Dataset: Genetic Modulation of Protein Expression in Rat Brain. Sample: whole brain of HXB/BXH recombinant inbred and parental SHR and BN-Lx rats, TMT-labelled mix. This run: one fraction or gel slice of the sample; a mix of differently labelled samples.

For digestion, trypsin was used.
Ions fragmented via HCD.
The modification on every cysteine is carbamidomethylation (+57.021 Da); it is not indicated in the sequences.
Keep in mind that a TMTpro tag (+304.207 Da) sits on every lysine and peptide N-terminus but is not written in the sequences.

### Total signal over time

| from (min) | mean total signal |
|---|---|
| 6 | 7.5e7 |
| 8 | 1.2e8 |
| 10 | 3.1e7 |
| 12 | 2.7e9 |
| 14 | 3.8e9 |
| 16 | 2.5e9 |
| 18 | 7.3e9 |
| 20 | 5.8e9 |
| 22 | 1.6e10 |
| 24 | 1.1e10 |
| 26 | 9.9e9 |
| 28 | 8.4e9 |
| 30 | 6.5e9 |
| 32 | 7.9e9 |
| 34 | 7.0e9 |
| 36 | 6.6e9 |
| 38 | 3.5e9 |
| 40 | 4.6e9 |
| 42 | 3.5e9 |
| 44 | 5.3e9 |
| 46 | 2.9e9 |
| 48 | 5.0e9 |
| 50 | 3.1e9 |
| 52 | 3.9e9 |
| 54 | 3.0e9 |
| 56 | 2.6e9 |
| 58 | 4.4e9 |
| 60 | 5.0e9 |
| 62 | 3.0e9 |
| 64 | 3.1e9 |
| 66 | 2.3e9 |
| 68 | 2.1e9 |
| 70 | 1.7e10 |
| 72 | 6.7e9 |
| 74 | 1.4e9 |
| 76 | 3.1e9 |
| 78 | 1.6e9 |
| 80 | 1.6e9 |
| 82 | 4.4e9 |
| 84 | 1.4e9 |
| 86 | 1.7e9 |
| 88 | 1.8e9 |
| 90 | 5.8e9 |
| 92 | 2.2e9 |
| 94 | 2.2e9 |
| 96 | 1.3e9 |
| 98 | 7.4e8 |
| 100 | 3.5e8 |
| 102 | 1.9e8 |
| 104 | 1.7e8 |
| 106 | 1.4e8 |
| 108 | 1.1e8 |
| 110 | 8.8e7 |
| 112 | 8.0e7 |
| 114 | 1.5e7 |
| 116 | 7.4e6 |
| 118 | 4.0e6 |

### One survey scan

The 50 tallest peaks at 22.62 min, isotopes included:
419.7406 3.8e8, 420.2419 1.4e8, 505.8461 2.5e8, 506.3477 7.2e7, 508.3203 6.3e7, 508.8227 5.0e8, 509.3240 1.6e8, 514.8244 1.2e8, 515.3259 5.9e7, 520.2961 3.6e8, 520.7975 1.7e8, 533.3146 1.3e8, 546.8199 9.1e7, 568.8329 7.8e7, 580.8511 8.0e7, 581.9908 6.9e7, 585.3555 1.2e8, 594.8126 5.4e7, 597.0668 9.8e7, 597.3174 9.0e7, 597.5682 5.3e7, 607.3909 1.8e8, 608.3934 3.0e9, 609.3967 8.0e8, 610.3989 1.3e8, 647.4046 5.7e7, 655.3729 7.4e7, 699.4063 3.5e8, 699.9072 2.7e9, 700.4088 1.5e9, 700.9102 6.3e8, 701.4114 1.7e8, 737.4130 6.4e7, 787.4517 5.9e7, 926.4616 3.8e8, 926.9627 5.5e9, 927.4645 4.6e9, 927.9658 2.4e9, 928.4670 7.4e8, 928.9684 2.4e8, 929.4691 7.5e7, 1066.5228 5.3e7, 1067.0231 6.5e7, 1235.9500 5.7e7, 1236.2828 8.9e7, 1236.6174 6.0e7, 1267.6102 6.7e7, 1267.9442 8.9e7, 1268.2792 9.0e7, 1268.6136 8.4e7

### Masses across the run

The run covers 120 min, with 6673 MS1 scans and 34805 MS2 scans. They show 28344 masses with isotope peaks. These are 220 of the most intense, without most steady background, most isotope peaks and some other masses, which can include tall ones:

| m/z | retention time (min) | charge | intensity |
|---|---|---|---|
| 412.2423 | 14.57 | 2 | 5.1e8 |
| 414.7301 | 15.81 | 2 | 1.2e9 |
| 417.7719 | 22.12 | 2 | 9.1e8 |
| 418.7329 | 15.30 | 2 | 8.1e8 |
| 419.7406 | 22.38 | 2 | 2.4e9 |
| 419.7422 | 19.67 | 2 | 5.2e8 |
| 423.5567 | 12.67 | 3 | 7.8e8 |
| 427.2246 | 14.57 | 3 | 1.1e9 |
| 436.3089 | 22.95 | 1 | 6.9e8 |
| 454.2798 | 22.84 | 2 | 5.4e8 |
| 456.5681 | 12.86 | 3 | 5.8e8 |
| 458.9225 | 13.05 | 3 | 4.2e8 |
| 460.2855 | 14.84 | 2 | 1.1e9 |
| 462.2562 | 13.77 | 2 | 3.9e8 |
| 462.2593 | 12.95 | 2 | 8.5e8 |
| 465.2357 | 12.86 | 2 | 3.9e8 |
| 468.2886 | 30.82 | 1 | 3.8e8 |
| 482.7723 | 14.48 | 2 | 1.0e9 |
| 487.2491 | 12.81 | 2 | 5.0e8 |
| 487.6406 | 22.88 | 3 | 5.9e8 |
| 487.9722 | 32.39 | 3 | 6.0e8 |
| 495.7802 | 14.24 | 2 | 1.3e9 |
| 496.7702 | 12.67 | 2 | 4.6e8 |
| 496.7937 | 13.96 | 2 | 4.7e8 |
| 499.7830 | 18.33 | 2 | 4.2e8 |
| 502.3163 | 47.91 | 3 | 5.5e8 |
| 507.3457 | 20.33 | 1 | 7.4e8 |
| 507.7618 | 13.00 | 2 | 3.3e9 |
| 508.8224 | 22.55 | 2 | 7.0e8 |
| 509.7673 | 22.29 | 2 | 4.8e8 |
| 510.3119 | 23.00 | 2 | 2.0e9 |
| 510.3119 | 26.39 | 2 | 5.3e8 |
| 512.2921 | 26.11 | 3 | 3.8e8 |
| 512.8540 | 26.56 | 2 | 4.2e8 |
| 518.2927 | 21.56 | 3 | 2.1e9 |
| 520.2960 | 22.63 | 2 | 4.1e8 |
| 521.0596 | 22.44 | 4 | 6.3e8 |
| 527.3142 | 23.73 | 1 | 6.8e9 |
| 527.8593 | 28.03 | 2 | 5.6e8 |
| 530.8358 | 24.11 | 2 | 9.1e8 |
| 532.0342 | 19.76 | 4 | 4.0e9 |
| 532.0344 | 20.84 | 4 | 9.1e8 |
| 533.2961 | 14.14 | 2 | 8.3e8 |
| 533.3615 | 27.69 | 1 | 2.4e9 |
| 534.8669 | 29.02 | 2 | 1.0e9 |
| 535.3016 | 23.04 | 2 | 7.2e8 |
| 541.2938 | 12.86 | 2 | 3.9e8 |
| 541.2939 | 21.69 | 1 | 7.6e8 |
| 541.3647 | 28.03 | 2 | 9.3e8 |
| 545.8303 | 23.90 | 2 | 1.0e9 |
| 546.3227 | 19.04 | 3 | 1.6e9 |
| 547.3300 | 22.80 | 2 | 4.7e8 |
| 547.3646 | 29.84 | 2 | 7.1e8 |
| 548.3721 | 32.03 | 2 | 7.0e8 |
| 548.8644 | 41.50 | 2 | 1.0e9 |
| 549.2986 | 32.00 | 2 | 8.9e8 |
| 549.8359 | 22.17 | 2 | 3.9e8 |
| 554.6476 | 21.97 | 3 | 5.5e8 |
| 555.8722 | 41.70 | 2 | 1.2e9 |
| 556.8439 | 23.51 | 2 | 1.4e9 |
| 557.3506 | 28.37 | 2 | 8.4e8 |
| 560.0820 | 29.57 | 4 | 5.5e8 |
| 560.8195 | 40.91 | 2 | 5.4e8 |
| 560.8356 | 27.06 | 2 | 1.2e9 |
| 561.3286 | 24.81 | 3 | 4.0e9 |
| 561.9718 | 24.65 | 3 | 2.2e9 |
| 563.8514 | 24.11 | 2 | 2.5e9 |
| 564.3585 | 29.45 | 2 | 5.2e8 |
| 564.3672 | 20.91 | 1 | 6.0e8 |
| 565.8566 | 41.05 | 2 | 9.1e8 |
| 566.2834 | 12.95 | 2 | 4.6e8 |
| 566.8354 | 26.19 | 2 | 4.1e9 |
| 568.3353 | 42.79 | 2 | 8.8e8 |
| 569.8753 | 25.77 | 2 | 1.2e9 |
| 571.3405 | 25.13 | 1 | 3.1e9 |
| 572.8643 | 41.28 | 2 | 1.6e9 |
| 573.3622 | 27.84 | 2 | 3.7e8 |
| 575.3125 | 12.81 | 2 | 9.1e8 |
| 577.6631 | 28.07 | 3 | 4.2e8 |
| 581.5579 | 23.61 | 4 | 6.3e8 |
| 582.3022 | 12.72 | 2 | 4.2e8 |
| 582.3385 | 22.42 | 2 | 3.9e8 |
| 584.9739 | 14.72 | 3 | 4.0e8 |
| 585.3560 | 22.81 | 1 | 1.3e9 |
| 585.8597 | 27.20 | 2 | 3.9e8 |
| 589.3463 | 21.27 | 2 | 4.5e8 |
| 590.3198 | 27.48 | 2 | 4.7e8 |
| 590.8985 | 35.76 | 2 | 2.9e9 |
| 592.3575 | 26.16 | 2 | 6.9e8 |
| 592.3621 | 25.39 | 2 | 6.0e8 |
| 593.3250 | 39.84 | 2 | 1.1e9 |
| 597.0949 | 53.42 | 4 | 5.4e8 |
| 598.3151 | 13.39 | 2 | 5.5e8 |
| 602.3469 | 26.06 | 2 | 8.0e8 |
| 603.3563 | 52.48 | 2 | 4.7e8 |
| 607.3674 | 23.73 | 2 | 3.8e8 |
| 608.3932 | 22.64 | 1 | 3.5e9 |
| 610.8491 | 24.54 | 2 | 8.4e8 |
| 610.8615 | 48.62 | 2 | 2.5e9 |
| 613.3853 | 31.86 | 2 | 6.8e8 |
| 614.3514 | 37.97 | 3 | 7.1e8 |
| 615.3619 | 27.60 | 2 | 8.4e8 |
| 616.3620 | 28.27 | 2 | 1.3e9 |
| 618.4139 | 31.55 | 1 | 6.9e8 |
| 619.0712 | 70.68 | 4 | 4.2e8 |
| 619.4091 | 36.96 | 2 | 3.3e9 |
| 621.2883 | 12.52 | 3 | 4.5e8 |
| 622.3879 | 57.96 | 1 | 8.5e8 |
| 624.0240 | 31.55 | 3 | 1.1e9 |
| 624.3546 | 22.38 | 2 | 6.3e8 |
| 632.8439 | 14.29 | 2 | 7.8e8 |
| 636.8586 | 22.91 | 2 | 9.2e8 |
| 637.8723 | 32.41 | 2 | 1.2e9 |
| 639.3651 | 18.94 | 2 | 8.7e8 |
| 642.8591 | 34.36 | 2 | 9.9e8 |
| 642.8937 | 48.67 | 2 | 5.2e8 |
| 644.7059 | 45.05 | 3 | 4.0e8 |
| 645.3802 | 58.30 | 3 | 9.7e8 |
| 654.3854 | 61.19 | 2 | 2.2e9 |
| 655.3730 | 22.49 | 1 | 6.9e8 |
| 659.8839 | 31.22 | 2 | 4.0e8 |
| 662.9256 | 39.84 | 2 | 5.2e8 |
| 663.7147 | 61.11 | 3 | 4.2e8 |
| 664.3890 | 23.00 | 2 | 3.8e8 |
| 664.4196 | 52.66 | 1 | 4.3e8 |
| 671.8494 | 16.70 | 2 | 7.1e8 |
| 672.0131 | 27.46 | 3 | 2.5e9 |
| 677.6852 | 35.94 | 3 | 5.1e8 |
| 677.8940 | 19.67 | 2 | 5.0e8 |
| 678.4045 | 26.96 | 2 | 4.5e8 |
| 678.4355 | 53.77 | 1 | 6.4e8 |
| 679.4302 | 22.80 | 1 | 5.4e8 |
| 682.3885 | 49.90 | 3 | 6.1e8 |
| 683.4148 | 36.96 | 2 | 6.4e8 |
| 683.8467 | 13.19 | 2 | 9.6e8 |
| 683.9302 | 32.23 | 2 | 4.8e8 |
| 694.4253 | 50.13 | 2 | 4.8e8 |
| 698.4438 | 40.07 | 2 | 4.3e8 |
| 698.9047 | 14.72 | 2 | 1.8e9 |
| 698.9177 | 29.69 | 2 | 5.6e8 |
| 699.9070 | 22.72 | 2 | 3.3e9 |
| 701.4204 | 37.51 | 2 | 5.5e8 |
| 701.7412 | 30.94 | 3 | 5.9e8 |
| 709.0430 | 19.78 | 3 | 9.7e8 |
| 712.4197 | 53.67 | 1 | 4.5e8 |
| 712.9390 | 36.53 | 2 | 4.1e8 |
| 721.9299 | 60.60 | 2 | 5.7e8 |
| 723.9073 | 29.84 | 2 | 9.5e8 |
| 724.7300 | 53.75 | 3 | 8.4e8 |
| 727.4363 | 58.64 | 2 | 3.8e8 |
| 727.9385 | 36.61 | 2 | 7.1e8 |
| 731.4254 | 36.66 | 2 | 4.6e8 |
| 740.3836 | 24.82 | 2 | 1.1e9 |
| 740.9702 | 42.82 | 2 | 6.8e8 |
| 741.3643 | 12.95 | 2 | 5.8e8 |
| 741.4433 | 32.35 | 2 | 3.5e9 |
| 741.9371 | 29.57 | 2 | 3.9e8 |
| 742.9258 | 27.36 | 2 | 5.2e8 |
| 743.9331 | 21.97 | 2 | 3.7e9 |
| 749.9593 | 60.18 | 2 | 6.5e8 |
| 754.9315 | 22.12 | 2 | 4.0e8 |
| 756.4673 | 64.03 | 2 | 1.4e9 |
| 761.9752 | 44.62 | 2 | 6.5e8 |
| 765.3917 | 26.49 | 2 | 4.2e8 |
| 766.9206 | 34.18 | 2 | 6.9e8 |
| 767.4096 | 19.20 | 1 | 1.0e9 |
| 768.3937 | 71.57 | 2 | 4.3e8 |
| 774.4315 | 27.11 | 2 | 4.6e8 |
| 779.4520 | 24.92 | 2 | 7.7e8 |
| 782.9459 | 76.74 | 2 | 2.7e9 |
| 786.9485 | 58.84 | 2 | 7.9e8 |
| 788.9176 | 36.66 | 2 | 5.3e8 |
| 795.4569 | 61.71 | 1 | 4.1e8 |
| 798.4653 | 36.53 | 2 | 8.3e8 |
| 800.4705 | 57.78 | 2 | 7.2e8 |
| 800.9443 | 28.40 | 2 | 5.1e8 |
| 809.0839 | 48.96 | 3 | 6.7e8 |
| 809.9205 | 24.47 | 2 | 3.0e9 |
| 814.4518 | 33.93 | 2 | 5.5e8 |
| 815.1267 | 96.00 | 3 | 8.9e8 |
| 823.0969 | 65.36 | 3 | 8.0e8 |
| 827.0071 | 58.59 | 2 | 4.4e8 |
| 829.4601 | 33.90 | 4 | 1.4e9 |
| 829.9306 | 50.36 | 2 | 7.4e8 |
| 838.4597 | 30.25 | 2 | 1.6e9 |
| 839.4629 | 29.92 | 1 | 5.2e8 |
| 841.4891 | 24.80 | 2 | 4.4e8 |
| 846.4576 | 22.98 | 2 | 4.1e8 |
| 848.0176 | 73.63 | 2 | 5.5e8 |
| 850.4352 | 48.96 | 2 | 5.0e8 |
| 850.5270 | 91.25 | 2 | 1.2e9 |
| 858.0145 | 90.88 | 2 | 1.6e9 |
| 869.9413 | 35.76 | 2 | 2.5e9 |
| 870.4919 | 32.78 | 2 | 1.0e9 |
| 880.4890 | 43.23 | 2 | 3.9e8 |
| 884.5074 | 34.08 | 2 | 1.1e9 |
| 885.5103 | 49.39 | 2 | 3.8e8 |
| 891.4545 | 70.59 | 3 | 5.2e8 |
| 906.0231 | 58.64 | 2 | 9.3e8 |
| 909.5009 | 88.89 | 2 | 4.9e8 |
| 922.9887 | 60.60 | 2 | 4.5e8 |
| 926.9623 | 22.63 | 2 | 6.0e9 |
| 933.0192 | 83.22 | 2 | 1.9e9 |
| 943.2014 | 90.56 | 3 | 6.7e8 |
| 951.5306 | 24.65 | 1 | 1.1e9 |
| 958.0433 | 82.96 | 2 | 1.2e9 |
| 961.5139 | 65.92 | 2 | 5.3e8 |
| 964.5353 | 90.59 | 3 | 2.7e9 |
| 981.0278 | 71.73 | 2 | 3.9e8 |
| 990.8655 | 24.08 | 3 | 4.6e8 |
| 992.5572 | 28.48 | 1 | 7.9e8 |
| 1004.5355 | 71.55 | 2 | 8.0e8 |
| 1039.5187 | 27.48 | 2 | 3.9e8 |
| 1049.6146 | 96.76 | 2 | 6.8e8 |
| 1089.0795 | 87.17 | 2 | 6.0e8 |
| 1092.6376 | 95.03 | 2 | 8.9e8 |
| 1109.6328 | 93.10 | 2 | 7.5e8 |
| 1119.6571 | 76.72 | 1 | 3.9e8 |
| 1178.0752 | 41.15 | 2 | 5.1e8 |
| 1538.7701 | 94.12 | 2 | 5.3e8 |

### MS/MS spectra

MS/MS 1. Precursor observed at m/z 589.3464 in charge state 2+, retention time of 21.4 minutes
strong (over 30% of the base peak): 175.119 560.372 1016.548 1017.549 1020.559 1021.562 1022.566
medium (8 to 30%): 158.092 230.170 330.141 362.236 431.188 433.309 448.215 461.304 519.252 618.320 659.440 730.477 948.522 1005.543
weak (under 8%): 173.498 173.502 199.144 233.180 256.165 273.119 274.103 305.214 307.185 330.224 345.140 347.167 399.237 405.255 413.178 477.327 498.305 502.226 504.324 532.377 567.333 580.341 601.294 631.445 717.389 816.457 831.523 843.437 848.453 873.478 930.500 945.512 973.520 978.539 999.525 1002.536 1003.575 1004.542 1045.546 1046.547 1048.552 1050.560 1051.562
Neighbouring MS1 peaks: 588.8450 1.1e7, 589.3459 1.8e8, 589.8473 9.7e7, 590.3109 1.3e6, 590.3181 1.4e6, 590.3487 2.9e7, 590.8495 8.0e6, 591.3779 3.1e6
Explained peaks: [(158.092, "y1-NH3"), (175.119, "y1"), (199.144, "int. VV"), (273.119, "y2-NH3"), (274.103, "int. TGD"), (305.214, "whole tag"), (330.141, "y3-NH3"), (345.140, "int. ATGD"), (347.167, "y3"), (362.236, "b1"), (431.188, "y4-NH3"), (433.309, "a2"), (448.215, "y4"), (461.304, "b2"), (502.226, "y5-NH3"), (519.252, "y5"), (532.377, "a3"), (560.372, "b3"), (580.341, "precursor-H2O(2+)"), (601.294, "y6-NH3"), (618.320, "y6"), (631.445, "a4"), (659.440, "b4"), (717.389, "y7"), (730.477, "b5"), (816.457, "y8"), (831.523, "b6"), (1003.575, "b8")]
Top candidate: GVVVATGDR
Match confidence: 99%

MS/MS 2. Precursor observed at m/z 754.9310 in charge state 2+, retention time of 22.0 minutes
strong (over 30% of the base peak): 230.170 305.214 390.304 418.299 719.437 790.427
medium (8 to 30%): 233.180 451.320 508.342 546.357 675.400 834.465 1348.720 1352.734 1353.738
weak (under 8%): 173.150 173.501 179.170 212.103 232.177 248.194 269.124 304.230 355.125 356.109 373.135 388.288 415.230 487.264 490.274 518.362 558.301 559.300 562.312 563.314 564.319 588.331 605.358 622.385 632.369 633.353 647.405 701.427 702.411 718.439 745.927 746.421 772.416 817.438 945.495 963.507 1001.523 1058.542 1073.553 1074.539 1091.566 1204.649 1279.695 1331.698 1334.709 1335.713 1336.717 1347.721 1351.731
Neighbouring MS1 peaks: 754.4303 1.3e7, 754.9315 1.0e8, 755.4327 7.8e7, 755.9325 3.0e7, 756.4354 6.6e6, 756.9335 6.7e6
Explained peaks: [(212.103, "int. PN"), (269.124, "int. PNG"), (305.214, "whole tag"), (355.125, "int. QED-H2O"), (373.135, "int. QED"), (390.304, "a1"), (418.299, "b1"), (451.320, "y1"), (508.342, "y2"), (518.362, "a2"), (546.357, "b2"), (605.358, "y3-NH3"), (622.385, "y3"), (647.405, "a3"), (675.400, "b3"), (701.427, "y4-H2O"), (702.411, "y4-NH3"), (719.437, "y4"), (745.927, "precursor-H2O(2+)"), (746.421, "precursor-NH3(2+)"), (772.416, "b4-H2O"), (790.427, "b4"), (817.438, "y5-NH3"), (834.465, "y5"), (945.495, "y6-H2O"), (963.507, "y6"), (1001.523, "b6"), (1058.542, "b7"), (1073.553, "y7-H2O"), (1074.539, "y7-NH3"), (1091.566, "y7")]
Top candidate: IQEDPNGK
Match confidence: 99%

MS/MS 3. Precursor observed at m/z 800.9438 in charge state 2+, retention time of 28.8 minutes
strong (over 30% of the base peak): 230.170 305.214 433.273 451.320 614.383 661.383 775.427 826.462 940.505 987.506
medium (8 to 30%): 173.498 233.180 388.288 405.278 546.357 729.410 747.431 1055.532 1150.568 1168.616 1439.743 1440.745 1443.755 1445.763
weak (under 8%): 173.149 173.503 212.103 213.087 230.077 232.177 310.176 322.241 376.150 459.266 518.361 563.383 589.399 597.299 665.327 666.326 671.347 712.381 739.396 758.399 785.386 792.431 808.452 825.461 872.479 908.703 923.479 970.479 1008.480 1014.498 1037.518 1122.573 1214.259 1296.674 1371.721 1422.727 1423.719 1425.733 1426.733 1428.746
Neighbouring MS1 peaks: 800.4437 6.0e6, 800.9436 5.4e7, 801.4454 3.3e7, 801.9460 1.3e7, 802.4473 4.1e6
Explained peaks: [(212.103, "int. NP"), (213.087, "int. PD"), (230.077, "int. DN"), (305.214, "whole tag"), (376.150, "int. PDY"), (405.278, "a1"), (433.273, "b1"), (451.320, "y1"), (518.361, "a2"), (546.357, "b2"), (614.383, "y2"), (661.383, "b3"), (712.381, "y3-NH3"), (729.410, "y3"), (747.431, "a4"), (758.399, "b4-NH3"), (775.427, "b4"), (792.431, "precursor-NH3(2+)"), (808.452, "y4-H2O"), (826.462, "y4"), (872.479, "b5"), (923.479, "y5-NH3"), (940.505, "y5"), (970.479, "b6-NH3"), (987.506, "b6"), (1037.518, "y6-H2O"), (1055.532, "y6"), (1122.573, "a7"), (1150.568, "b7"), (1168.616, "y7")]
Top candidate: QIDNPDYK
Match confidence: 99%

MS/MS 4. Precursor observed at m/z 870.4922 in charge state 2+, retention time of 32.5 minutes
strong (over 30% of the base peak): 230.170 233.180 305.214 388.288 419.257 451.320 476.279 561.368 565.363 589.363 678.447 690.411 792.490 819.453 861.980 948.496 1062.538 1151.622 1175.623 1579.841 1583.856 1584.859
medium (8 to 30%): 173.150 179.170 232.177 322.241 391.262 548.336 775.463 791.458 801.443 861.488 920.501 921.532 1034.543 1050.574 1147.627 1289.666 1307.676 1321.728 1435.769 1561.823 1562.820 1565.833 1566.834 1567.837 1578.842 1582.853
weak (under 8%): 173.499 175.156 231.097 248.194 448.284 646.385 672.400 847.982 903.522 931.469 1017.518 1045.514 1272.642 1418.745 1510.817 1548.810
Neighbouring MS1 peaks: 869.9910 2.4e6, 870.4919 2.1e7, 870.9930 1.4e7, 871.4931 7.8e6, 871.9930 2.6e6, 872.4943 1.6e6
Explained peaks: [(231.097, "int. TE"), (305.214, "whole tag"), (391.262, "a1"), (419.257, "b1"), (448.284, "a2"), (451.320, "y1"), (476.279, "b2"), (548.336, "y2-NH3"), (561.368, "a3"), (565.363, "y2"), (589.363, "b3"), (672.400, "b4-H2O"), (678.447, "y3"), (690.411, "b4"), (775.463, "y4-NH3"), (791.458, "a5"), (792.490, "y4"), (801.443, "b5-H2O"), (819.453, "b5"), (861.488, "precursor-H2O(2+)"), (861.980, "precursor-NH3(2+)"), (903.522, "y5-H2O"), (920.501, "a6"), (921.532, "y5"), (931.469, "b6-NH3"), (948.496, "b6"), (1034.543, "a7"), (1045.514, "b7-NH3"), (1050.574, "y6"), (1062.538, "b7"), (1147.627, "a8"), (1151.622, "y7"), (1175.623, "b8"), (1272.642, "b9-NH3"), (1289.666, "b9"), (1321.728, "y9")]
Top candidate: NGITEENLNK
Match confidence: 99%

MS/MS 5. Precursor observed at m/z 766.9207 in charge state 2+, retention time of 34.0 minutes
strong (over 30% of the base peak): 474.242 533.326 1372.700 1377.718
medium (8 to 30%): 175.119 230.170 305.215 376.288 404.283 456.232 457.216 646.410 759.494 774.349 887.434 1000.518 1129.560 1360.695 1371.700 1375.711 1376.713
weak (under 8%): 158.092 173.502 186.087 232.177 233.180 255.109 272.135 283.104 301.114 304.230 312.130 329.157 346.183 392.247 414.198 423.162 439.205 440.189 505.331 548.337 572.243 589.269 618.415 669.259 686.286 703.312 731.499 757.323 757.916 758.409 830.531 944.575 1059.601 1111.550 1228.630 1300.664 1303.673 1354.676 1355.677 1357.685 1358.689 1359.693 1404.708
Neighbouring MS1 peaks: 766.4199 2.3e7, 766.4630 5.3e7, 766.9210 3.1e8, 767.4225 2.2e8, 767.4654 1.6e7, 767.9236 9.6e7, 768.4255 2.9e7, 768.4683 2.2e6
Explained peaks: [(158.092, "y1-NH3"), (175.119, "y1"), (186.087, "int. AN"), (272.135, "y2-NH3"), (301.114, "int. AND"), (305.215, "whole tag"), (329.157, "y3-NH3"), (346.183, "y3"), (376.288, "a1"), (404.283, "b1"), (414.198, "int. IAND"), (456.232, "y4-H2O"), (457.216, "y4-NH3"), (474.242, "y4"), (505.331, "a2"), (533.326, "b2"), (572.243, "y5-NH3"), (589.269, "y5"), (618.415, "a3"), (646.410, "b3"), (686.286, "y6-NH3"), (703.312, "y6"), (731.499, "a4"), (757.323, "y7-NH3"), (757.916, "precursor-H2O(2+)"), (758.409, "precursor-NH3(2+)"), (759.494, "b4"), (774.349, "y7"), (830.531, "b5"), (887.434, "y8"), (944.575, "b6"), (1000.518, "y9"), (1059.601, "b7"), (1111.550, "y10-H2O"), (1129.560, "y10")]
Top candidate: VEIIANDQGNR
Match confidence: 99%

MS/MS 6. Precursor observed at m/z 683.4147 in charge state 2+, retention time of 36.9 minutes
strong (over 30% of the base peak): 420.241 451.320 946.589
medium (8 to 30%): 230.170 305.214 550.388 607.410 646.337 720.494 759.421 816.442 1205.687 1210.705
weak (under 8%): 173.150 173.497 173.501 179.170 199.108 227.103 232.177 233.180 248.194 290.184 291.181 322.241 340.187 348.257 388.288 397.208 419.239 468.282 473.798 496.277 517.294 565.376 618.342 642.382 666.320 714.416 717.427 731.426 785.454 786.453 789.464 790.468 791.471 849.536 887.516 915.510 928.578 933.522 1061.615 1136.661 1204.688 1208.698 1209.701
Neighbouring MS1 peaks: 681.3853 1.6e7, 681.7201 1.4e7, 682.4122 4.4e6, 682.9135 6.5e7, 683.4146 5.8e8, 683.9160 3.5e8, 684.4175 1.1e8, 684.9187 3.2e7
Explained peaks: [(199.108, "int. PE-CO"), (227.103, "int. PE"), (305.214, "whole tag"), (340.187, "int. PEL"), (397.208, "int. PELG"), (420.241, "b1"), (451.320, "y1"), (473.798, "y6(2+)"), (496.277, "int. PELGV"), (517.294, "b2"), (550.388, "y2"), (607.410, "y3"), (618.342, "a3"), (646.337, "b3"), (720.494, "y4"), (731.426, "a4"), (759.421, "b4"), (816.442, "b5"), (849.536, "y5"), (887.516, "a6"), (915.510, "b6"), (928.578, "y6-H2O"), (946.589, "y6")]
Top candidate: DPELGVK
Match confidence: 99%

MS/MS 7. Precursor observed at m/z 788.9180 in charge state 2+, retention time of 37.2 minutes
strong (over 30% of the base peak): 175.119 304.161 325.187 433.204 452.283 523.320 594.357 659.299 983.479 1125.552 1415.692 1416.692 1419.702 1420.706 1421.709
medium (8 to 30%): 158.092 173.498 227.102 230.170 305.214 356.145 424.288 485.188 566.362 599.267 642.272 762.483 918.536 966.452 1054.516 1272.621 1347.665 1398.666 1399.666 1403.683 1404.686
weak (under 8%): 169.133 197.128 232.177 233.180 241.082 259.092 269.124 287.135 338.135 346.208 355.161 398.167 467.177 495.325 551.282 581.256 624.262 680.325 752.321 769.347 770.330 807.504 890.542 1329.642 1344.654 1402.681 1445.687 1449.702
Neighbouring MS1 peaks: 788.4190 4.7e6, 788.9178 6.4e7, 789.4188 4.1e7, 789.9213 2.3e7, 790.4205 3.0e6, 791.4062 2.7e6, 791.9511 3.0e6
Explained peaks: [(158.092, "y1-NH3"), (169.133, "int. PV-CO"), (175.119, "y1"), (197.128, "int. PV"), (227.102, "int. PE"), (241.082, "int. EE-H2O"), (259.092, "int. EE"), (287.135, "y2-NH3"), (304.161, "y2"), (305.214, "whole tag"), (325.187, "int. PVQ"), (338.135, "int. PEE-H2O"), (355.161, "int. QPE"), (356.145, "int. PEE"), (424.288, "a1"), (433.204, "y3"), (452.283, "b1"), (485.188, "int. PEEE"), (495.325, "a2"), (523.320, "b2"), (551.282, "int. PVQPE"), (566.362, "a3"), (594.357, "b3"), (642.272, "y5-NH3"), (659.299, "y5"), (680.325, "int. PVQPEE"), (769.347, "y6-H2O"), (770.330, "y6-NH3"), (890.542, "a6"), (918.536, "b6"), (966.452, "y8-NH3"), (983.479, "y8"), (1054.516, "y9"), (1125.552, "y10")]
Top candidate: FAAPVQPEEER
Match confidence: 99%

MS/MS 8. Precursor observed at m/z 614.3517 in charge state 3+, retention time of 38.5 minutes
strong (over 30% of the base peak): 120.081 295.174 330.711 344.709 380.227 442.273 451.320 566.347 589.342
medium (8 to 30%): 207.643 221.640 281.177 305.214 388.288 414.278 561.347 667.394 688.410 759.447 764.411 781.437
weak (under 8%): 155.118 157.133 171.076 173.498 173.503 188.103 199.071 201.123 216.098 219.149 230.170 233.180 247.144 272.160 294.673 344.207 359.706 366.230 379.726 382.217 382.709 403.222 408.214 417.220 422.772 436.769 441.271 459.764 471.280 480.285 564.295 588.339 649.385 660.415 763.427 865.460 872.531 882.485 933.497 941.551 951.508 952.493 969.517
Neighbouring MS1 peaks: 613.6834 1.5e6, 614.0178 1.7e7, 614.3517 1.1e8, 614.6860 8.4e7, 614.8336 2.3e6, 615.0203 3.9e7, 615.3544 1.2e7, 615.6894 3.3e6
Explained peaks: [(120.081, "immonium F"), (188.103, "int. TN-CO"), (201.123, "int. LS"), (216.098, "int. TN"), (219.149, "int. FV-CO"), (221.640, "b1(2+)"), (247.144, "int. FV"), (272.160, "int. ALS"), (295.174, "b2(2+)"), (305.214, "whole tag"), (344.709, "b3(2+)"), (380.227, "b4(2+)"), (382.217, "y4-H2O(2+)"), (382.709, "y4-NH3(2+)"), (414.278, "a1"), (436.769, "b5(2+)"), (442.273, "b1"), (451.320, "y1"), (471.280, "b6-H2O(2+)"), (480.285, "b6(2+)"), (561.347, "a2"), (566.347, "y2"), (589.342, "b2"), (649.385, "y3-H2O"), (660.415, "a3"), (667.394, "y3"), (688.410, "b3"), (759.447, "b4"), (763.427, "y4-H2O"), (764.411, "y4-NH3"), (781.437, "y4"), (865.460, "y5-NH3"), (872.531, "b5"), (882.485, "y5"), (941.551, "b6-H2O"), (951.508, "y6-H2O"), (952.493, "y6-NH3"), (969.517, "y6")]
Top candidate: HFVALSTNTDK
Match confidence: 99%

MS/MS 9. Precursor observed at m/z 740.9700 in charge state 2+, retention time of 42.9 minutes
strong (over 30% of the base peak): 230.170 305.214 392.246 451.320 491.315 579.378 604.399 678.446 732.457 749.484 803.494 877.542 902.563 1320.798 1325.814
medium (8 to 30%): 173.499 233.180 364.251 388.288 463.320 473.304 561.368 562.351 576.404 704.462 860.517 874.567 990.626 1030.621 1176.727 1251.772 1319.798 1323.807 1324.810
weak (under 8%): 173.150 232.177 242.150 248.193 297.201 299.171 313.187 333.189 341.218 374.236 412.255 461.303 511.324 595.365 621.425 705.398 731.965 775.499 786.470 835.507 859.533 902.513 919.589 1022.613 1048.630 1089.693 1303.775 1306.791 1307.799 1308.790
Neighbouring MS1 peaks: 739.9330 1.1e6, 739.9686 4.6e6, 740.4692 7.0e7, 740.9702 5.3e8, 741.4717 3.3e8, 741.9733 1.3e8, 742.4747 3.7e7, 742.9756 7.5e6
Explained peaks: [(242.150, "int. IQ"), (299.171, "int. QAV"), (305.214, "whole tag"), (313.187, "int. IQA"), (341.218, "int. VIQ"), (364.251, "a1"), (392.246, "b1"), (412.255, "int. VIQA"), (451.320, "y1"), (463.320, "a2"), (473.304, "b2-H2O"), (491.315, "b2"), (561.368, "y2-H2O"), (562.351, "y2-NH3"), (576.404, "a3"), (579.378, "y2"), (604.399, "b3"), (678.446, "y3"), (704.462, "a4"), (731.965, "precursor-H2O(2+)"), (732.457, "b4"), (749.484, "y4"), (775.499, "a5"), (786.470, "b5-NH3"), (803.494, "b5"), (860.517, "y5-NH3"), (874.567, "a6"), (877.542, "y5"), (902.563, "b6"), (990.626, "y6"), (1030.621, "b7"), (1089.693, "y7")]
Top candidate: SVIQAVQK
Match confidence: 60%
Other possibilities: SVLQAVQK (prob. 40%)
These differ only by I and L, which have the same mass.

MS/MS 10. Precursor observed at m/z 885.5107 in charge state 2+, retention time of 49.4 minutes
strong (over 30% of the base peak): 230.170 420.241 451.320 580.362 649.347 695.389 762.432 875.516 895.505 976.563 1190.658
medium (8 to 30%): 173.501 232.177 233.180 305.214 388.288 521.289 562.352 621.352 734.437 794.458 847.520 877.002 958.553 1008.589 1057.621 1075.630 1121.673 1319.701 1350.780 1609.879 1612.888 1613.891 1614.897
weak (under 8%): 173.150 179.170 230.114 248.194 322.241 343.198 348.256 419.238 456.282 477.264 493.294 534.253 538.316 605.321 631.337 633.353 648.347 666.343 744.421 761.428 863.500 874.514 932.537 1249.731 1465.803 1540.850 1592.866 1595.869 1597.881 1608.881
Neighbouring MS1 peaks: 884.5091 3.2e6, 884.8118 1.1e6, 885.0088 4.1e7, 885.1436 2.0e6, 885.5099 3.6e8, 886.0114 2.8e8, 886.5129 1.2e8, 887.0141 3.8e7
Explained peaks: [(230.114, "int. TQ"), (305.214, "whole tag"), (343.198, "int. TQL"), (420.241, "b1"), (451.320, "y1"), (456.282, "int. TQLI"), (493.294, "a2"), (521.289, "b2"), (562.352, "y2-H2O"), (580.362, "y2"), (621.352, "a3"), (631.337, "b3-H2O"), (649.347, "b3"), (695.389, "y3"), (734.437, "a4"), (744.421, "b4-H2O"), (762.432, "b4"), (794.458, "y4"), (847.520, "a5"), (875.516, "b5"), (877.002, "precursor-NH3(2+)"), (895.505, "y5"), (958.553, "b6-H2O"), (976.563, "b6"), (1008.589, "y6"), (1057.621, "b7-H2O"), (1075.630, "b7"), (1121.673, "y7"), (1190.658, "b8"), (1249.731, "y8"), (1319.701, "b9"), (1350.780, "y9")]
Top candidate: DTQLITVDEK
Match confidence: 99%

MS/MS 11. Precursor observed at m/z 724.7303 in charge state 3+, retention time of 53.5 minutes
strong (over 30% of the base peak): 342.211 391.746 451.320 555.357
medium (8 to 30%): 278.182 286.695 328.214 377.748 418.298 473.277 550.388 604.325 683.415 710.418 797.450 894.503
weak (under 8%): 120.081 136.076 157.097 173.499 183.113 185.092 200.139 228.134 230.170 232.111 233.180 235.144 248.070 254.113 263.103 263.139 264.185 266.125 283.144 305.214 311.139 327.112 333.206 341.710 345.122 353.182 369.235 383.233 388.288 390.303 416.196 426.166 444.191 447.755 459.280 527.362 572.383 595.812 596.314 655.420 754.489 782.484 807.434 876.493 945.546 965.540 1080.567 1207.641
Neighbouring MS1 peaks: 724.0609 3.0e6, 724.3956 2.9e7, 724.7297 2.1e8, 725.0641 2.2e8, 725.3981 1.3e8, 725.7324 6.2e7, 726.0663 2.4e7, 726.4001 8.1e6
Explained peaks: [(120.081, "immonium F"), (136.076, "immonium Y"), (157.097, "int. PS-CO"), (185.092, "int. PS"), (200.139, "int. QV-CO"), (228.134, "int. QV"), (235.144, "int. VY-CO"), (248.070, "int. SC"), (263.103, "int. FD"), (263.139, "int. VY"), (266.125, "int. HQ"), (278.182, "b2(2+)"), (283.144, "int. YF-CO"), (305.214, "whole tag"), (311.139, "int. YF"), (327.112, "int. PSC-H2O"), (333.206, "b3-H2O(2+)"), (342.211, "b3(2+)"), (345.122, "int. PSC"), (383.233, "b4-NH3(2+)"), (390.303, "a1"), (391.746, "b4(2+)"), (418.298, "b1"), (426.166, "int. YFD"), (444.191, "int. PSCV"), (447.755, "y5(2+)"), (451.320, "y1"), (473.277, "b5(2+)"), (527.362, "a2"), (550.388, "y2"), (555.357, "b2"), (595.812, "b7-NH3(2+)"), (596.314, "b7-NH3(2+)+i"), (604.325, "b7(2+)"), (655.420, "a3"), (683.415, "b3"), (710.418, "y3"), (754.489, "a4"), (782.484, "b4"), (797.450, "y4"), (876.493, "y5-H2O"), (894.503, "y5"), (945.546, "b5"), (965.540, "y6"), (1080.567, "y7"), (1207.641, "b7")]
Top candidate: LHQVYFDAPSCVK
Match confidence: 99%

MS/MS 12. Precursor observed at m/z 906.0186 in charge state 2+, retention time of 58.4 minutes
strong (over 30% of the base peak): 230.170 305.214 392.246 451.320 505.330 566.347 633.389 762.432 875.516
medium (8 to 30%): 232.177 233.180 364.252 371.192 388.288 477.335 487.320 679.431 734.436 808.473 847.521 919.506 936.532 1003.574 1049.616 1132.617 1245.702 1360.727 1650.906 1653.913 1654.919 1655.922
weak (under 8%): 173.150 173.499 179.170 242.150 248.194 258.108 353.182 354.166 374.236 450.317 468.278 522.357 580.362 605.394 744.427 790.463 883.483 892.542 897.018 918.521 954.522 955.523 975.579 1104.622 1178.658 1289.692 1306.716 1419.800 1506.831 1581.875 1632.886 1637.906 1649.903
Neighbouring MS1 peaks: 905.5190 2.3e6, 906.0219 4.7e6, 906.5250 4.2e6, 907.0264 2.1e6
Explained peaks: [(242.150, "int. IQ"), (258.108, "int. QE"), (305.214, "whole tag"), (353.182, "int. IQE-H2O"), (364.252, "a1"), (371.192, "int. IQE"), (392.246, "b1"), (451.320, "y1"), (477.335, "a2"), (487.320, "b2-H2O"), (505.330, "b2"), (566.347, "y2"), (605.394, "a3"), (633.389, "b3"), (679.431, "y3"), (734.436, "a4"), (744.427, "b4-H2O"), (762.432, "b4"), (790.463, "y4-H2O"), (808.473, "y4"), (847.521, "a5"), (875.516, "b5"), (897.018, "precursor-H2O(2+)"), (918.521, "y5-H2O"), (919.506, "y5-NH3"), (936.532, "y5"), (975.579, "a6"), (1003.574, "b6"), (1049.616, "y6"), (1104.622, "a7"), (1132.617, "b7"), (1178.658, "y7"), (1245.702, "b8"), (1289.692, "y8-NH3"), (1306.716, "y8"), (1360.727, "b9"), (1419.800, "y9")]
Top candidate: SIQEIQELDK
Match confidence: 90%

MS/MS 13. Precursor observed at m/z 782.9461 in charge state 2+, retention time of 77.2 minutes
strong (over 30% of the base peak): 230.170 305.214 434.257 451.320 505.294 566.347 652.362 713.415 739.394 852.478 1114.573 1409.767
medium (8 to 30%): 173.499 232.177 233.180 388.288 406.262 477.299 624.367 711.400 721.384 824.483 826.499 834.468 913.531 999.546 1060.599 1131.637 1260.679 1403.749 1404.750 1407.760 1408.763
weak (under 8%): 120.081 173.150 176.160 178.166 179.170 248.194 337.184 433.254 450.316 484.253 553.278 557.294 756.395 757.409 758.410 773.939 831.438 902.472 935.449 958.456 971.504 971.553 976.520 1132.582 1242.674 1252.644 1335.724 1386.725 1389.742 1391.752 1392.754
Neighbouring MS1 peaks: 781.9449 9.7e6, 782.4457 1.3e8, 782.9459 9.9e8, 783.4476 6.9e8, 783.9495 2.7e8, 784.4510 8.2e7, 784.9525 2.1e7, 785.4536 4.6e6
Explained peaks: [(120.081, "immonium F"), (305.214, "whole tag"), (406.262, "a1"), (434.257, "b1"), (451.320, "y1"), (477.299, "a2"), (505.294, "b2"), (566.347, "y2"), (624.367, "a3"), (652.362, "b3"), (711.400, "a4"), (713.415, "y3"), (721.384, "b4-H2O"), (739.394, "b4"), (773.939, "precursor-H2O(2+)"), (824.483, "a5"), (826.499, "y4"), (834.468, "b5-H2O"), (852.478, "b5"), (913.531, "y5"), (971.553, "a6"), (999.546, "b6"), (1060.599, "y6"), (1114.573, "b7"), (1131.637, "y7")]
Top candidate: EAFSLFDK
Match confidence: 99%

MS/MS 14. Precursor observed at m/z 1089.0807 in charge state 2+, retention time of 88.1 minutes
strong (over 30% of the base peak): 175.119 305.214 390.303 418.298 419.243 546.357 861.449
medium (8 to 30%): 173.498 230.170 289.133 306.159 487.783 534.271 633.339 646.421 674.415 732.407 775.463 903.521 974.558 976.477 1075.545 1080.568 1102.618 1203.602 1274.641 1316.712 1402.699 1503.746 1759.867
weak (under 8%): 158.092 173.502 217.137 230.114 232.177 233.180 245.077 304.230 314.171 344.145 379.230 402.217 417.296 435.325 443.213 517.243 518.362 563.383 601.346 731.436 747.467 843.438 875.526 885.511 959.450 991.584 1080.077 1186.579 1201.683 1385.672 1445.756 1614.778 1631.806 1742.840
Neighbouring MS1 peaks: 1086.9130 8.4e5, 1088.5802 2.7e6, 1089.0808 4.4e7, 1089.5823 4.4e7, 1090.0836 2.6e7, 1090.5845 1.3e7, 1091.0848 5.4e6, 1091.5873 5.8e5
Explained peaks: [(158.092, "y1-NH3"), (175.119, "y1"), (230.114, "int. QT"), (245.077, "int. DE"), (289.133, "y2-NH3"), (305.214, "whole tag"), (306.159, "y2"), (314.171, "int. VVD"), (344.145, "int. VDE"), (390.303, "a1"), (402.217, "y3-NH3"), (418.298, "b1"), (419.243, "y3"), (443.213, "int. VDEV"), (517.243, "y4-NH3"), (518.362, "a2"), (534.271, "y4"), (546.357, "b2"), (633.339, "y5"), (646.421, "a3"), (674.415, "b3"), (732.407, "y6"), (747.467, "a4"), (775.463, "b4"), (843.438, "y7-H2O"), (861.449, "y7"), (875.526, "a5"), (885.511, "b5-H2O"), (903.521, "b5"), (959.450, "y8-NH3"), (974.558, "b6"), (976.477, "y8"), (1075.545, "y9"), (1080.077, "precursor-H2O(2+)"), (1080.568, "precursor-NH3(2+)"), (1102.618, "b7"), (1186.579, "y10-NH3"), (1201.683, "b8"), (1203.602, "y10"), (1274.641, "y11"), (1316.712, "b9"), (1385.672, "y12-NH3"), (1402.699, "y12"), (1445.756, "b10"), (1503.746, "y13"), (1614.778, "y14-NH3"), (1631.806, "y14"), (1742.840, "y15-NH3"), (1759.867, "y15")]
Top candidate: LQQTQAQVDEVVDIMR
Match confidence: 99%

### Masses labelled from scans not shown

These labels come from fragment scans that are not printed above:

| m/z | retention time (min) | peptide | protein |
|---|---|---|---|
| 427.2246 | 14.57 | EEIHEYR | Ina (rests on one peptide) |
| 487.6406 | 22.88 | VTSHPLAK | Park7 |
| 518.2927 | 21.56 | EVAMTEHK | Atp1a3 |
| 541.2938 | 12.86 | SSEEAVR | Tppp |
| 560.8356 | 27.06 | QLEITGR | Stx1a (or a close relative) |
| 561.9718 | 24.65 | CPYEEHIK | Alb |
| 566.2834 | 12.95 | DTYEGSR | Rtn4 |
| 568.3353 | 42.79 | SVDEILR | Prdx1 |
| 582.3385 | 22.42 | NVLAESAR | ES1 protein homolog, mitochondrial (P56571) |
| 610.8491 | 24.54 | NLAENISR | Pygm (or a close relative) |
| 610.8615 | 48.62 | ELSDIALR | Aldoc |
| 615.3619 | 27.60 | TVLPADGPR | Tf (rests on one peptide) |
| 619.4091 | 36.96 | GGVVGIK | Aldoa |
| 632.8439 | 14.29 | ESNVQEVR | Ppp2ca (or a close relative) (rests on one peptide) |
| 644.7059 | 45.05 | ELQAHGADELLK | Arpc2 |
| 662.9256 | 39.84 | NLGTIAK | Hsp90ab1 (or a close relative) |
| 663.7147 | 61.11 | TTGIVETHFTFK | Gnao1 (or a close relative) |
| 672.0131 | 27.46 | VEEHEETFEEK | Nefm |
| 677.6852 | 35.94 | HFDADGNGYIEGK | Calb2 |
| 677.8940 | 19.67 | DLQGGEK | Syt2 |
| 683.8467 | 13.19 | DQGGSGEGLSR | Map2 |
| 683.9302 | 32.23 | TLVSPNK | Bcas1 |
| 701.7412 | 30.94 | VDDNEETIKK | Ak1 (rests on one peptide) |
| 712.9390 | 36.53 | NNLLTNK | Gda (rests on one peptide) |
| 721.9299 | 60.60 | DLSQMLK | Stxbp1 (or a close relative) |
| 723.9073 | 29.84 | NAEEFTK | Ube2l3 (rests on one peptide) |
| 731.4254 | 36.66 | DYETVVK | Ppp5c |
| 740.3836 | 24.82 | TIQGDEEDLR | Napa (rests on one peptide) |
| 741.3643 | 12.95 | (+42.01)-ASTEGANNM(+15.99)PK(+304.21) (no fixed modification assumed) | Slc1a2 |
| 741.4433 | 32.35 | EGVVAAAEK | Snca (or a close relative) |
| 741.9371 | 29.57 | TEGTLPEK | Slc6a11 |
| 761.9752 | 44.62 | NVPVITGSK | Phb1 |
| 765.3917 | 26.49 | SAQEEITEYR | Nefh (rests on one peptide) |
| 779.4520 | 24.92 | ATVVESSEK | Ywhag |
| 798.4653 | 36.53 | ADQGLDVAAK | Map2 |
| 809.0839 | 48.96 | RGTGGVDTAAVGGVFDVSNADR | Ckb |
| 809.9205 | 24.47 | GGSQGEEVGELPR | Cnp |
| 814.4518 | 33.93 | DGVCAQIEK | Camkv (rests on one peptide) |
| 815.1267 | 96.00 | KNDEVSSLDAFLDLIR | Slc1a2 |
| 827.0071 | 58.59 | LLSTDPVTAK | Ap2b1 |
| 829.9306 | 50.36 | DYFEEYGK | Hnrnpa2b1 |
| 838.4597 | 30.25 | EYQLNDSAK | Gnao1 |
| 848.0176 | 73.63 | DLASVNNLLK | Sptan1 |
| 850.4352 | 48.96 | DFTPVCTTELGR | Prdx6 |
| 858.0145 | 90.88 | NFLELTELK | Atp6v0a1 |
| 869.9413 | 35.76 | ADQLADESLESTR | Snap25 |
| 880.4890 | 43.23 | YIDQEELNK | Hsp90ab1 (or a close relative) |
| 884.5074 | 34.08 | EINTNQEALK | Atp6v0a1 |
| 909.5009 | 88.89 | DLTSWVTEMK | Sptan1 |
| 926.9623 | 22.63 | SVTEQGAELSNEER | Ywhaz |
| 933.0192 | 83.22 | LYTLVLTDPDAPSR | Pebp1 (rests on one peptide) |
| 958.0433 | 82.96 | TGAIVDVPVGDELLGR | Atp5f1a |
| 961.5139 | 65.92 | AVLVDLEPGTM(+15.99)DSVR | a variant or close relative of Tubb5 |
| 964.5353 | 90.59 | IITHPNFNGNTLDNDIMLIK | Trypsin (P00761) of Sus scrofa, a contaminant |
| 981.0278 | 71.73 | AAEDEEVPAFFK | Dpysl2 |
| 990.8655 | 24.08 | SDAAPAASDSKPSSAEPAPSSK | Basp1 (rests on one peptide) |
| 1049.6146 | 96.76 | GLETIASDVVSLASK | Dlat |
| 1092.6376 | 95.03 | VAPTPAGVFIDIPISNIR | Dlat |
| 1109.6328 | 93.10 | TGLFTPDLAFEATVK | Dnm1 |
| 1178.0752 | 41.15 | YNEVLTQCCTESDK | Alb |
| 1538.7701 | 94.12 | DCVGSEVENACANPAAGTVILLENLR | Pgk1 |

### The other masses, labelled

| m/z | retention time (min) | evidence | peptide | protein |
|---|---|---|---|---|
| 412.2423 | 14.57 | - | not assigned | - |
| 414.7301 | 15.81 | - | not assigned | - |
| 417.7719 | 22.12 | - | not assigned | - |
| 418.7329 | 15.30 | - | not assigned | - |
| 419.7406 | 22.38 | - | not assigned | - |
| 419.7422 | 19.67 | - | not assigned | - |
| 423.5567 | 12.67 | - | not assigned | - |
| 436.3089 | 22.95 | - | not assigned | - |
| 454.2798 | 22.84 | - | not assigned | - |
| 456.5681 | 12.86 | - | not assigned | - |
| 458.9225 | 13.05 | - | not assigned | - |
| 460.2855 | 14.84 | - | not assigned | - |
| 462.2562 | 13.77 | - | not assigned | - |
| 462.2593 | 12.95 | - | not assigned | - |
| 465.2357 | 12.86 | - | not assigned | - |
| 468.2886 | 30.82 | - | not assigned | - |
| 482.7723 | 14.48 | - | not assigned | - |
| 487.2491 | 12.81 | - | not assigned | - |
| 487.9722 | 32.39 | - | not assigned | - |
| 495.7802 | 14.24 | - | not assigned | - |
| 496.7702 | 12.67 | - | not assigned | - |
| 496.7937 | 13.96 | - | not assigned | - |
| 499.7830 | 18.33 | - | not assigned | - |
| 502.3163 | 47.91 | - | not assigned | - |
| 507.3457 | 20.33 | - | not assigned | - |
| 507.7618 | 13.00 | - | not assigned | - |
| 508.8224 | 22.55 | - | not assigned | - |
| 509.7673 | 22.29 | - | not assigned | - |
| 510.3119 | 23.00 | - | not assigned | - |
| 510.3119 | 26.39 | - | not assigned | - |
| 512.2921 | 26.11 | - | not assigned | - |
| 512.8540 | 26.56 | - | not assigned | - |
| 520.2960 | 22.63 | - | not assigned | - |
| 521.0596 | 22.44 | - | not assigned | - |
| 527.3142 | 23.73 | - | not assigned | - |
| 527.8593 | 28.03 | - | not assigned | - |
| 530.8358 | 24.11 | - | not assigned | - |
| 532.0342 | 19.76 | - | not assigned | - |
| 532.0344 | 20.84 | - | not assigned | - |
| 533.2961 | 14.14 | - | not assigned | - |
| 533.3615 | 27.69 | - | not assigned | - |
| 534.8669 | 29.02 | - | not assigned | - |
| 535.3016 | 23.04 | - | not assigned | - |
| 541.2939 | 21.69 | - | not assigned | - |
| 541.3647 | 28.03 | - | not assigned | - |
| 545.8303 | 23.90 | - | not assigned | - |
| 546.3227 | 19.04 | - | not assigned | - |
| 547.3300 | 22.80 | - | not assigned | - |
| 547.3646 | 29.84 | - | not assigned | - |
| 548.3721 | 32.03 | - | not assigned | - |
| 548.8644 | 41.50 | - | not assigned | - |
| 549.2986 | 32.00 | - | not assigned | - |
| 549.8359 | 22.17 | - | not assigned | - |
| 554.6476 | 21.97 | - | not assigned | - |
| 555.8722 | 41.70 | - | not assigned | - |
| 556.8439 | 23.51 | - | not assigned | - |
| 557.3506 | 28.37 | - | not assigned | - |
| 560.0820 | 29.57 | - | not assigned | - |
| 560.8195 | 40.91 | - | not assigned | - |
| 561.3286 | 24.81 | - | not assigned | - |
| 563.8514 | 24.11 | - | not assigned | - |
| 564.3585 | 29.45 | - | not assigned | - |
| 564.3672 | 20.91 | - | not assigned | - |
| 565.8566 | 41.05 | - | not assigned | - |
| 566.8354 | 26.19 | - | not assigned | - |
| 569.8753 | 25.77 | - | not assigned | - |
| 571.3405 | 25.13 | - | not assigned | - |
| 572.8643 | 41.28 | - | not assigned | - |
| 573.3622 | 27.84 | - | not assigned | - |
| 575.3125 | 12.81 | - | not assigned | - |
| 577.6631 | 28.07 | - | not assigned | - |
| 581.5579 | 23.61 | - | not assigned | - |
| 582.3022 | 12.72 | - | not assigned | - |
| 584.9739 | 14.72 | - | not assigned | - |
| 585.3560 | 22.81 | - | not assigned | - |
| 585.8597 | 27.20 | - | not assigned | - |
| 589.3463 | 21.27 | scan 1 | GVVVATGDR | Atp1a3 |
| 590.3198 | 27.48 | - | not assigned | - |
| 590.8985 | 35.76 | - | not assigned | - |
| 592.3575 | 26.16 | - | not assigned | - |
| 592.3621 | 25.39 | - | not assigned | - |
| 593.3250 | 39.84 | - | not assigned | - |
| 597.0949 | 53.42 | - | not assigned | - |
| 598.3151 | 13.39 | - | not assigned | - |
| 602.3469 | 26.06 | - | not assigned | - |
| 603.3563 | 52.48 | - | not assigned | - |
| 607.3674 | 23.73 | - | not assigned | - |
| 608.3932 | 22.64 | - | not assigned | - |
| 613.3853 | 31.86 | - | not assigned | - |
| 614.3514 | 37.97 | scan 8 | HFVALSTNTDK | Gpi |
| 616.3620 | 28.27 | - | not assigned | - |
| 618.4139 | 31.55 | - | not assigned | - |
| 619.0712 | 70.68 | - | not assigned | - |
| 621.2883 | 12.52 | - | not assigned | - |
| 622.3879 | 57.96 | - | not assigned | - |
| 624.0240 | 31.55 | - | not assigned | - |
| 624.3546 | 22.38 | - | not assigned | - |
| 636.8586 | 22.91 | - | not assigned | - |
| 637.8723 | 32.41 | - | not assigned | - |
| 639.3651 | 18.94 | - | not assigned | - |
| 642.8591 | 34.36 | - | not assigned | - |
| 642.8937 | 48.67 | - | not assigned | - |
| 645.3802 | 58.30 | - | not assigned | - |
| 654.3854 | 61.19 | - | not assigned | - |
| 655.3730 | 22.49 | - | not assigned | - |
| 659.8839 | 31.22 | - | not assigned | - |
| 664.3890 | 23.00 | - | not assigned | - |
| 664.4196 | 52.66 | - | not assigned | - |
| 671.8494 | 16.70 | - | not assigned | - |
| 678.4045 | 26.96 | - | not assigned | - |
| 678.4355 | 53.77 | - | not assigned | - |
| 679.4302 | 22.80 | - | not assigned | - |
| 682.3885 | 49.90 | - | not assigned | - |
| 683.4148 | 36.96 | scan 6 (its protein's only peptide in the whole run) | DPELGVK | Tufm (rests on one peptide) |
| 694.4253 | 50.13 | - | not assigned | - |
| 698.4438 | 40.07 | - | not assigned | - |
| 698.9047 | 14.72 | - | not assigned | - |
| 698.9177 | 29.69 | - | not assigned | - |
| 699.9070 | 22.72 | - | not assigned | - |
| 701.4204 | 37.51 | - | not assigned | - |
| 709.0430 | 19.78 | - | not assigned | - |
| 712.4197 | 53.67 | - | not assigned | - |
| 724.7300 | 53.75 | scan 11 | LHQVYFDAPSCVK | Syp |
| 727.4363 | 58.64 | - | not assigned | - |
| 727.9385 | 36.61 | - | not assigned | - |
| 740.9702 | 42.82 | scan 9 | SVIQAVQK (I or L uncertain) | Rtn3 (or a close relative) |
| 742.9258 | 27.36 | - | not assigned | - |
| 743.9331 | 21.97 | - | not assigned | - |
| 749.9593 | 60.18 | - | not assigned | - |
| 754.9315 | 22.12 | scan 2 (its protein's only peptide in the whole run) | IQEDPNGK | Cadm3 (rests on one peptide) |
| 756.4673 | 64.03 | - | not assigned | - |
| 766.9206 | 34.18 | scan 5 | VEIIANDQGNR | Hspa8 (or a close relative) |
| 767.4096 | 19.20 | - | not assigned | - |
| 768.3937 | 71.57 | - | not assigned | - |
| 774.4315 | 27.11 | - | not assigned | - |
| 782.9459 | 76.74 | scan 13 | EAFSLFDK | Calm1 (or a close relative) |
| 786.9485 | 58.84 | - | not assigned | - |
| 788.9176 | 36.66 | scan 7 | FAAPVQPEEER | Map2 |
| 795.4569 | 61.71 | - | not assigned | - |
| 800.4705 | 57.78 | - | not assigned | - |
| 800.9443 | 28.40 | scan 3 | QIDNPDYK | Calr |
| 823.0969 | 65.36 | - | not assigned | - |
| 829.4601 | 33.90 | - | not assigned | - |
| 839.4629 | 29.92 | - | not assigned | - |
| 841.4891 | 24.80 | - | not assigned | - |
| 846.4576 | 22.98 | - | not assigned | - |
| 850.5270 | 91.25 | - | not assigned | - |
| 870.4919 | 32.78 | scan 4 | NGITEENLNK | Stxbp1 |
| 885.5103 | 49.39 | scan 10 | DTQLITVDEK | Ndufs4 |
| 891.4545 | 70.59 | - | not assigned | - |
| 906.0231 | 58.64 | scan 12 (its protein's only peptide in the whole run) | SIQEIQELDK | Arhgdia (rests on one peptide) |
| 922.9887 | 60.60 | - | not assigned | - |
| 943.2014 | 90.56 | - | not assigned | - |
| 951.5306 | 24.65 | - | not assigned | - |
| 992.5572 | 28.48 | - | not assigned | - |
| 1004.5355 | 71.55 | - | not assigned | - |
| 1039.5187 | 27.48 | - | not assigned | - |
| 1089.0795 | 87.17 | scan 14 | LQQTQAQVDEVVDIMR | Vamp2 |
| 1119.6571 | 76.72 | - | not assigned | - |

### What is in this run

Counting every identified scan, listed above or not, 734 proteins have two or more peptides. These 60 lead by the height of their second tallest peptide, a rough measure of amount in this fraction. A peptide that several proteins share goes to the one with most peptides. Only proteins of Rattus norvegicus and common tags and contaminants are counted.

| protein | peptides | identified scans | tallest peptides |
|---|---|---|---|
| Fructose-bisphosphate aldolase C (Aldoc, P09117) | 6 | 41 | 4.1e9 2.5e9 8.8e6 |
| V-type proton ATPase 116 kDa subunit a 1 (Atp6v0a1, P25286) | 4 | 12 | 1.6e9 1.1e9 5.2e7 |
| Microtubule-associated protein 2 (Map2, P15146) | 14 | 30 | 9.6e8 8.3e8 5.3e8 |
| Heat shock cognate 71 kDa protein (Hspa8, P63018) | 4 | 53 | 2.3e9 6.9e8 2.4e8 |
| Dihydrolipoyllysine-residue acetyltransferase component of pyruvate dehydrogenase complex, mitochondrial (Dlat, P08461) | 6 | 91 | 8.9e8 6.8e8 7.9e7 |
| Excitatory amino acid transporter 2 (Slc1a2, P31596) | 3 | 79 | 8.9e8 5.8e8 2.5e7 |
| Syntaxin-binding protein 1 (Stxbp1, P61765) | 2 | 14 | 1.0e9 5.7e8 |
| Albumin (Alb, P02770) | 5 | 22 | 2.2e9 5.1e8 7.7e7 |
| Spectrin alpha chain, non-erythrocytic 1 (Sptan1, P16086) | 14 | 102 | 5.5e8 4.9e8 2.7e8 |
| Guanine nucleotide-binding protein G(o) subunit alpha (Gnao1, P59215) | 3 | 81 | 1.6e9 4.7e8 4.2e8 |
| Sodium/potassium-transporting ATPase subunit alpha-3 (Atp1a3, P06687) | 8 | 43 | 2.1e9 4.5e8 2.0e8 |
| Dihydropyrimidinase-related protein 2 (Dpysl2, P47942) | 6 | 113 | 6.6e8 4.1e8 1.4e7 |
| Heat shock protein HSP 90-beta (Hsp90ab1, P34058) | 7 | 19 | 5.2e8 3.9e8 7.6e7 |
| Synaptophysin (Syp, P07825) | 2 | 16 | 8.4e8 3.3e8 |
| Serine/threonine-protein phosphatase 5 (Ppp5c, P53042) | 2 | 4 | 4.6e8 3.3e8 |
| ATP synthase F(1) complex subunit alpha, mitochondrial (Atp5f1a, P15999) | 7 | 143 | 1.2e9 3.0e8 2.1e8 |
| Sodium/potassium-transporting ATPase subunit alpha-1 (Atp1a1, P06685) | 3 | 22 | 4.3e8 3.0e8 1.7e6 |
| Heat shock 70 kDa protein 4 (Hspa4, O88600) | 5 | 14 | 3.5e8 3.0e8 2.5e8 |
| Prohibitin-2 (Phb2, Q5XIH7) | 3 | 11 | 3.2e8 2.8e8 2.0e8 |
| Spectrin beta chain (Sptbn1, A6JQC5) | 17 | 40 | 3.0e8 2.7e8 2.5e8 |
| Neurofilament light polypeptide (Nefl, P19527) | 6 | 34 | 5.7e8 2.7e8 1.8e7 |
| Creatine kinase B-type (Ckb, P07335) | 8 | 384 | 6.7e8 2.5e8 2.1e8 |
| Neural cell adhesion molecule 1 (Ncam1, A0A8I6ACD2) | 7 | 14 | 3.1e8 2.5e8 1.4e8 |
| 60 kDa heat shock protein, mitochondrial (Hspd1, P63039) | 4 | 74 | 2.7e8 2.2e8 2.9e7 |
| Alpha-enolase (Eno1, P04764) | 6 | 27 | 2.3e8 2.2e8 7.0e7 |
| Synaptosomal-associated protein 25 (Snap25, P60881) | 2 | 16 | 2.5e9 2.0e8 |
| Protein disulfide-isomerase A3 (Pdia3, P11598) | 3 | 19 | 1.9e8 1.8e8 8.2e7 |
| Heterogeneous nuclear ribonucleoprotein U (Hnrnpu, Q6IMY8) | 2 | 10 | 2.3e8 1.7e8 |
| Sorting nexin-3 (Snx3, Q5U211) | 3 | 9 | 2.1e8 1.7e8 1.8e7 |
| Tubulin beta-5 chain (Tubb5, P69897) | 7 | 36 | 5.3e8 1.6e8 7.9e7 |
| Tubulin-folding cofactor B (Tbcb, Q1RP74) | 3 | 5 | 1.6e8 1.6e8 2.0e7 |
| Calmodulin-1 (Calm1, P0DP29) | 4 | 85 | 2.7e9 1.5e8 3.5e6 |
| Synaptotagmin-2 (Syt2, P29101) | 5 | 17 | 5.0e8 1.5e8 6.3e7 |
| Parkinson disease protein 7 homolog (Park7, O88767) | 2 | 8 | 5.9e8 1.4e8 |
| 14-3-3 protein epsilon (Ywhae, P62260) | 4 | 43 | 1.6e8 1.3e8 6.9e7 |
| Phosphoglycerate kinase 1 (Pgk1, P16617) | 4 | 17 | 5.3e8 1.3e8 1.2e7 |
| Fructose-bisphosphate aldolase A (Aldoa, P05065) | 2 | 15 | 3.3e9 1.3e8 |
| Gelsolin (Gsn, Q68FP1) | 2 | 4 | 2.2e8 1.3e8 |
| Cytoplasmic dynein 1 heavy chain 1 (Dync1h1, P38650) | 14 | 57 | 1.9e8 1.2e8 7.7e7 |
| Microtubule-associated protein 1A (Map1a, P34926) | 9 | 27 | 1.3e8 1.2e8 1.2e8 |
| Neurofilament medium polypeptide (Nefm, P12839) | 4 | 17 | 2.5e9 1.2e8 3.3e7 |
| Succinate--CoA ligase [ADP-forming] subunit beta, mitochondrial (Sucla2, F1LM47) | 5 | 12 | 2.4e8 1.2e8 2.9e6 |
| Fascin (Fscn1, P85845) | 4 | 7 | 1.8e8 1.2e8 9.6e7 |
| Dynamin-1 (Dnm1, P21575) | 5 | 77 | 7.5e8 1.1e8 8.5e7 |
| T-complex protein 1 subunit theta (Cct8, D4ACB8) | 5 | 17 | 3.6e8 1.1e8 2.0e7 |
| Heterogeneous nuclear ribonucleoproteins A2/B1 (Hnrnpa2b1, A7VJC2) | 3 | 15 | 7.4e8 1.1e8 6.6e6 |
| Myosin-9 (Myh9, Q62812) | 4 | 7 | 1.2e8 1.1e8 2.4e7 |
| Plectin (Plec, P30427) | 13 | 23 | 2.5e8 1.0e8 1.0e8 |
| Glucose-6-phosphate isomerase (Gpi, Q6P6V0) | 3 | 23 | 7.1e8 1.0e8 4.7e7 |
| Aldo-keto reductase family 1 member A1 (Akr1a1, P51635) | 2 | 11 | 3.5e8 1.0e8 |
| Cullin-associated NEDD8-dissociated protein 1 (Cand1, P97536) | 4 | 8 | 1.2e8 1.0e8 4.4e7 |
| Synaptojanin-1 (Synj1, Q62910) | 5 | 13 | 2.2e8 9.5e7 3.5e7 |
| 14-3-3 protein zeta/delta (Ywhaz, P63102) | 4 | 37 | 6.0e9 9.3e7 1.6e7 |
| Reticulon-3 (Rtn3, Q6RJR6) | 7 | 13 | 6.8e8 9.3e7 3.6e7 |
| Breast carcinoma-amplified sequence 1 homolog (Bcas1, Q3ZB98) | 2 | 4 | 4.8e8 8.8e7 |
| Clathrin heavy chain 1 (Cltc, P11442) | 9 | 31 | 1.5e8 7.8e7 2.2e7 |
| Unconventional myosin-Va (Myo5a, Q9QYF3) | 4 | 10 | 9.7e7 7.7e7 1.4e7 |
| AP-1 complex subunit beta-1 (Ap1b1, P52303) | 3 | 7 | 9.3e7 7.4e7 2.2e7 |
| Coronin (Coro1c, A6J220) | 3 | 4 | 2.4e8 7.1e7 9.3e6 |
| High mobility group nucleosome-binding domain-containing protein 5 (Hmgn5, B4F777) | 3 | 6 | 9.6e7 7.0e7 0 |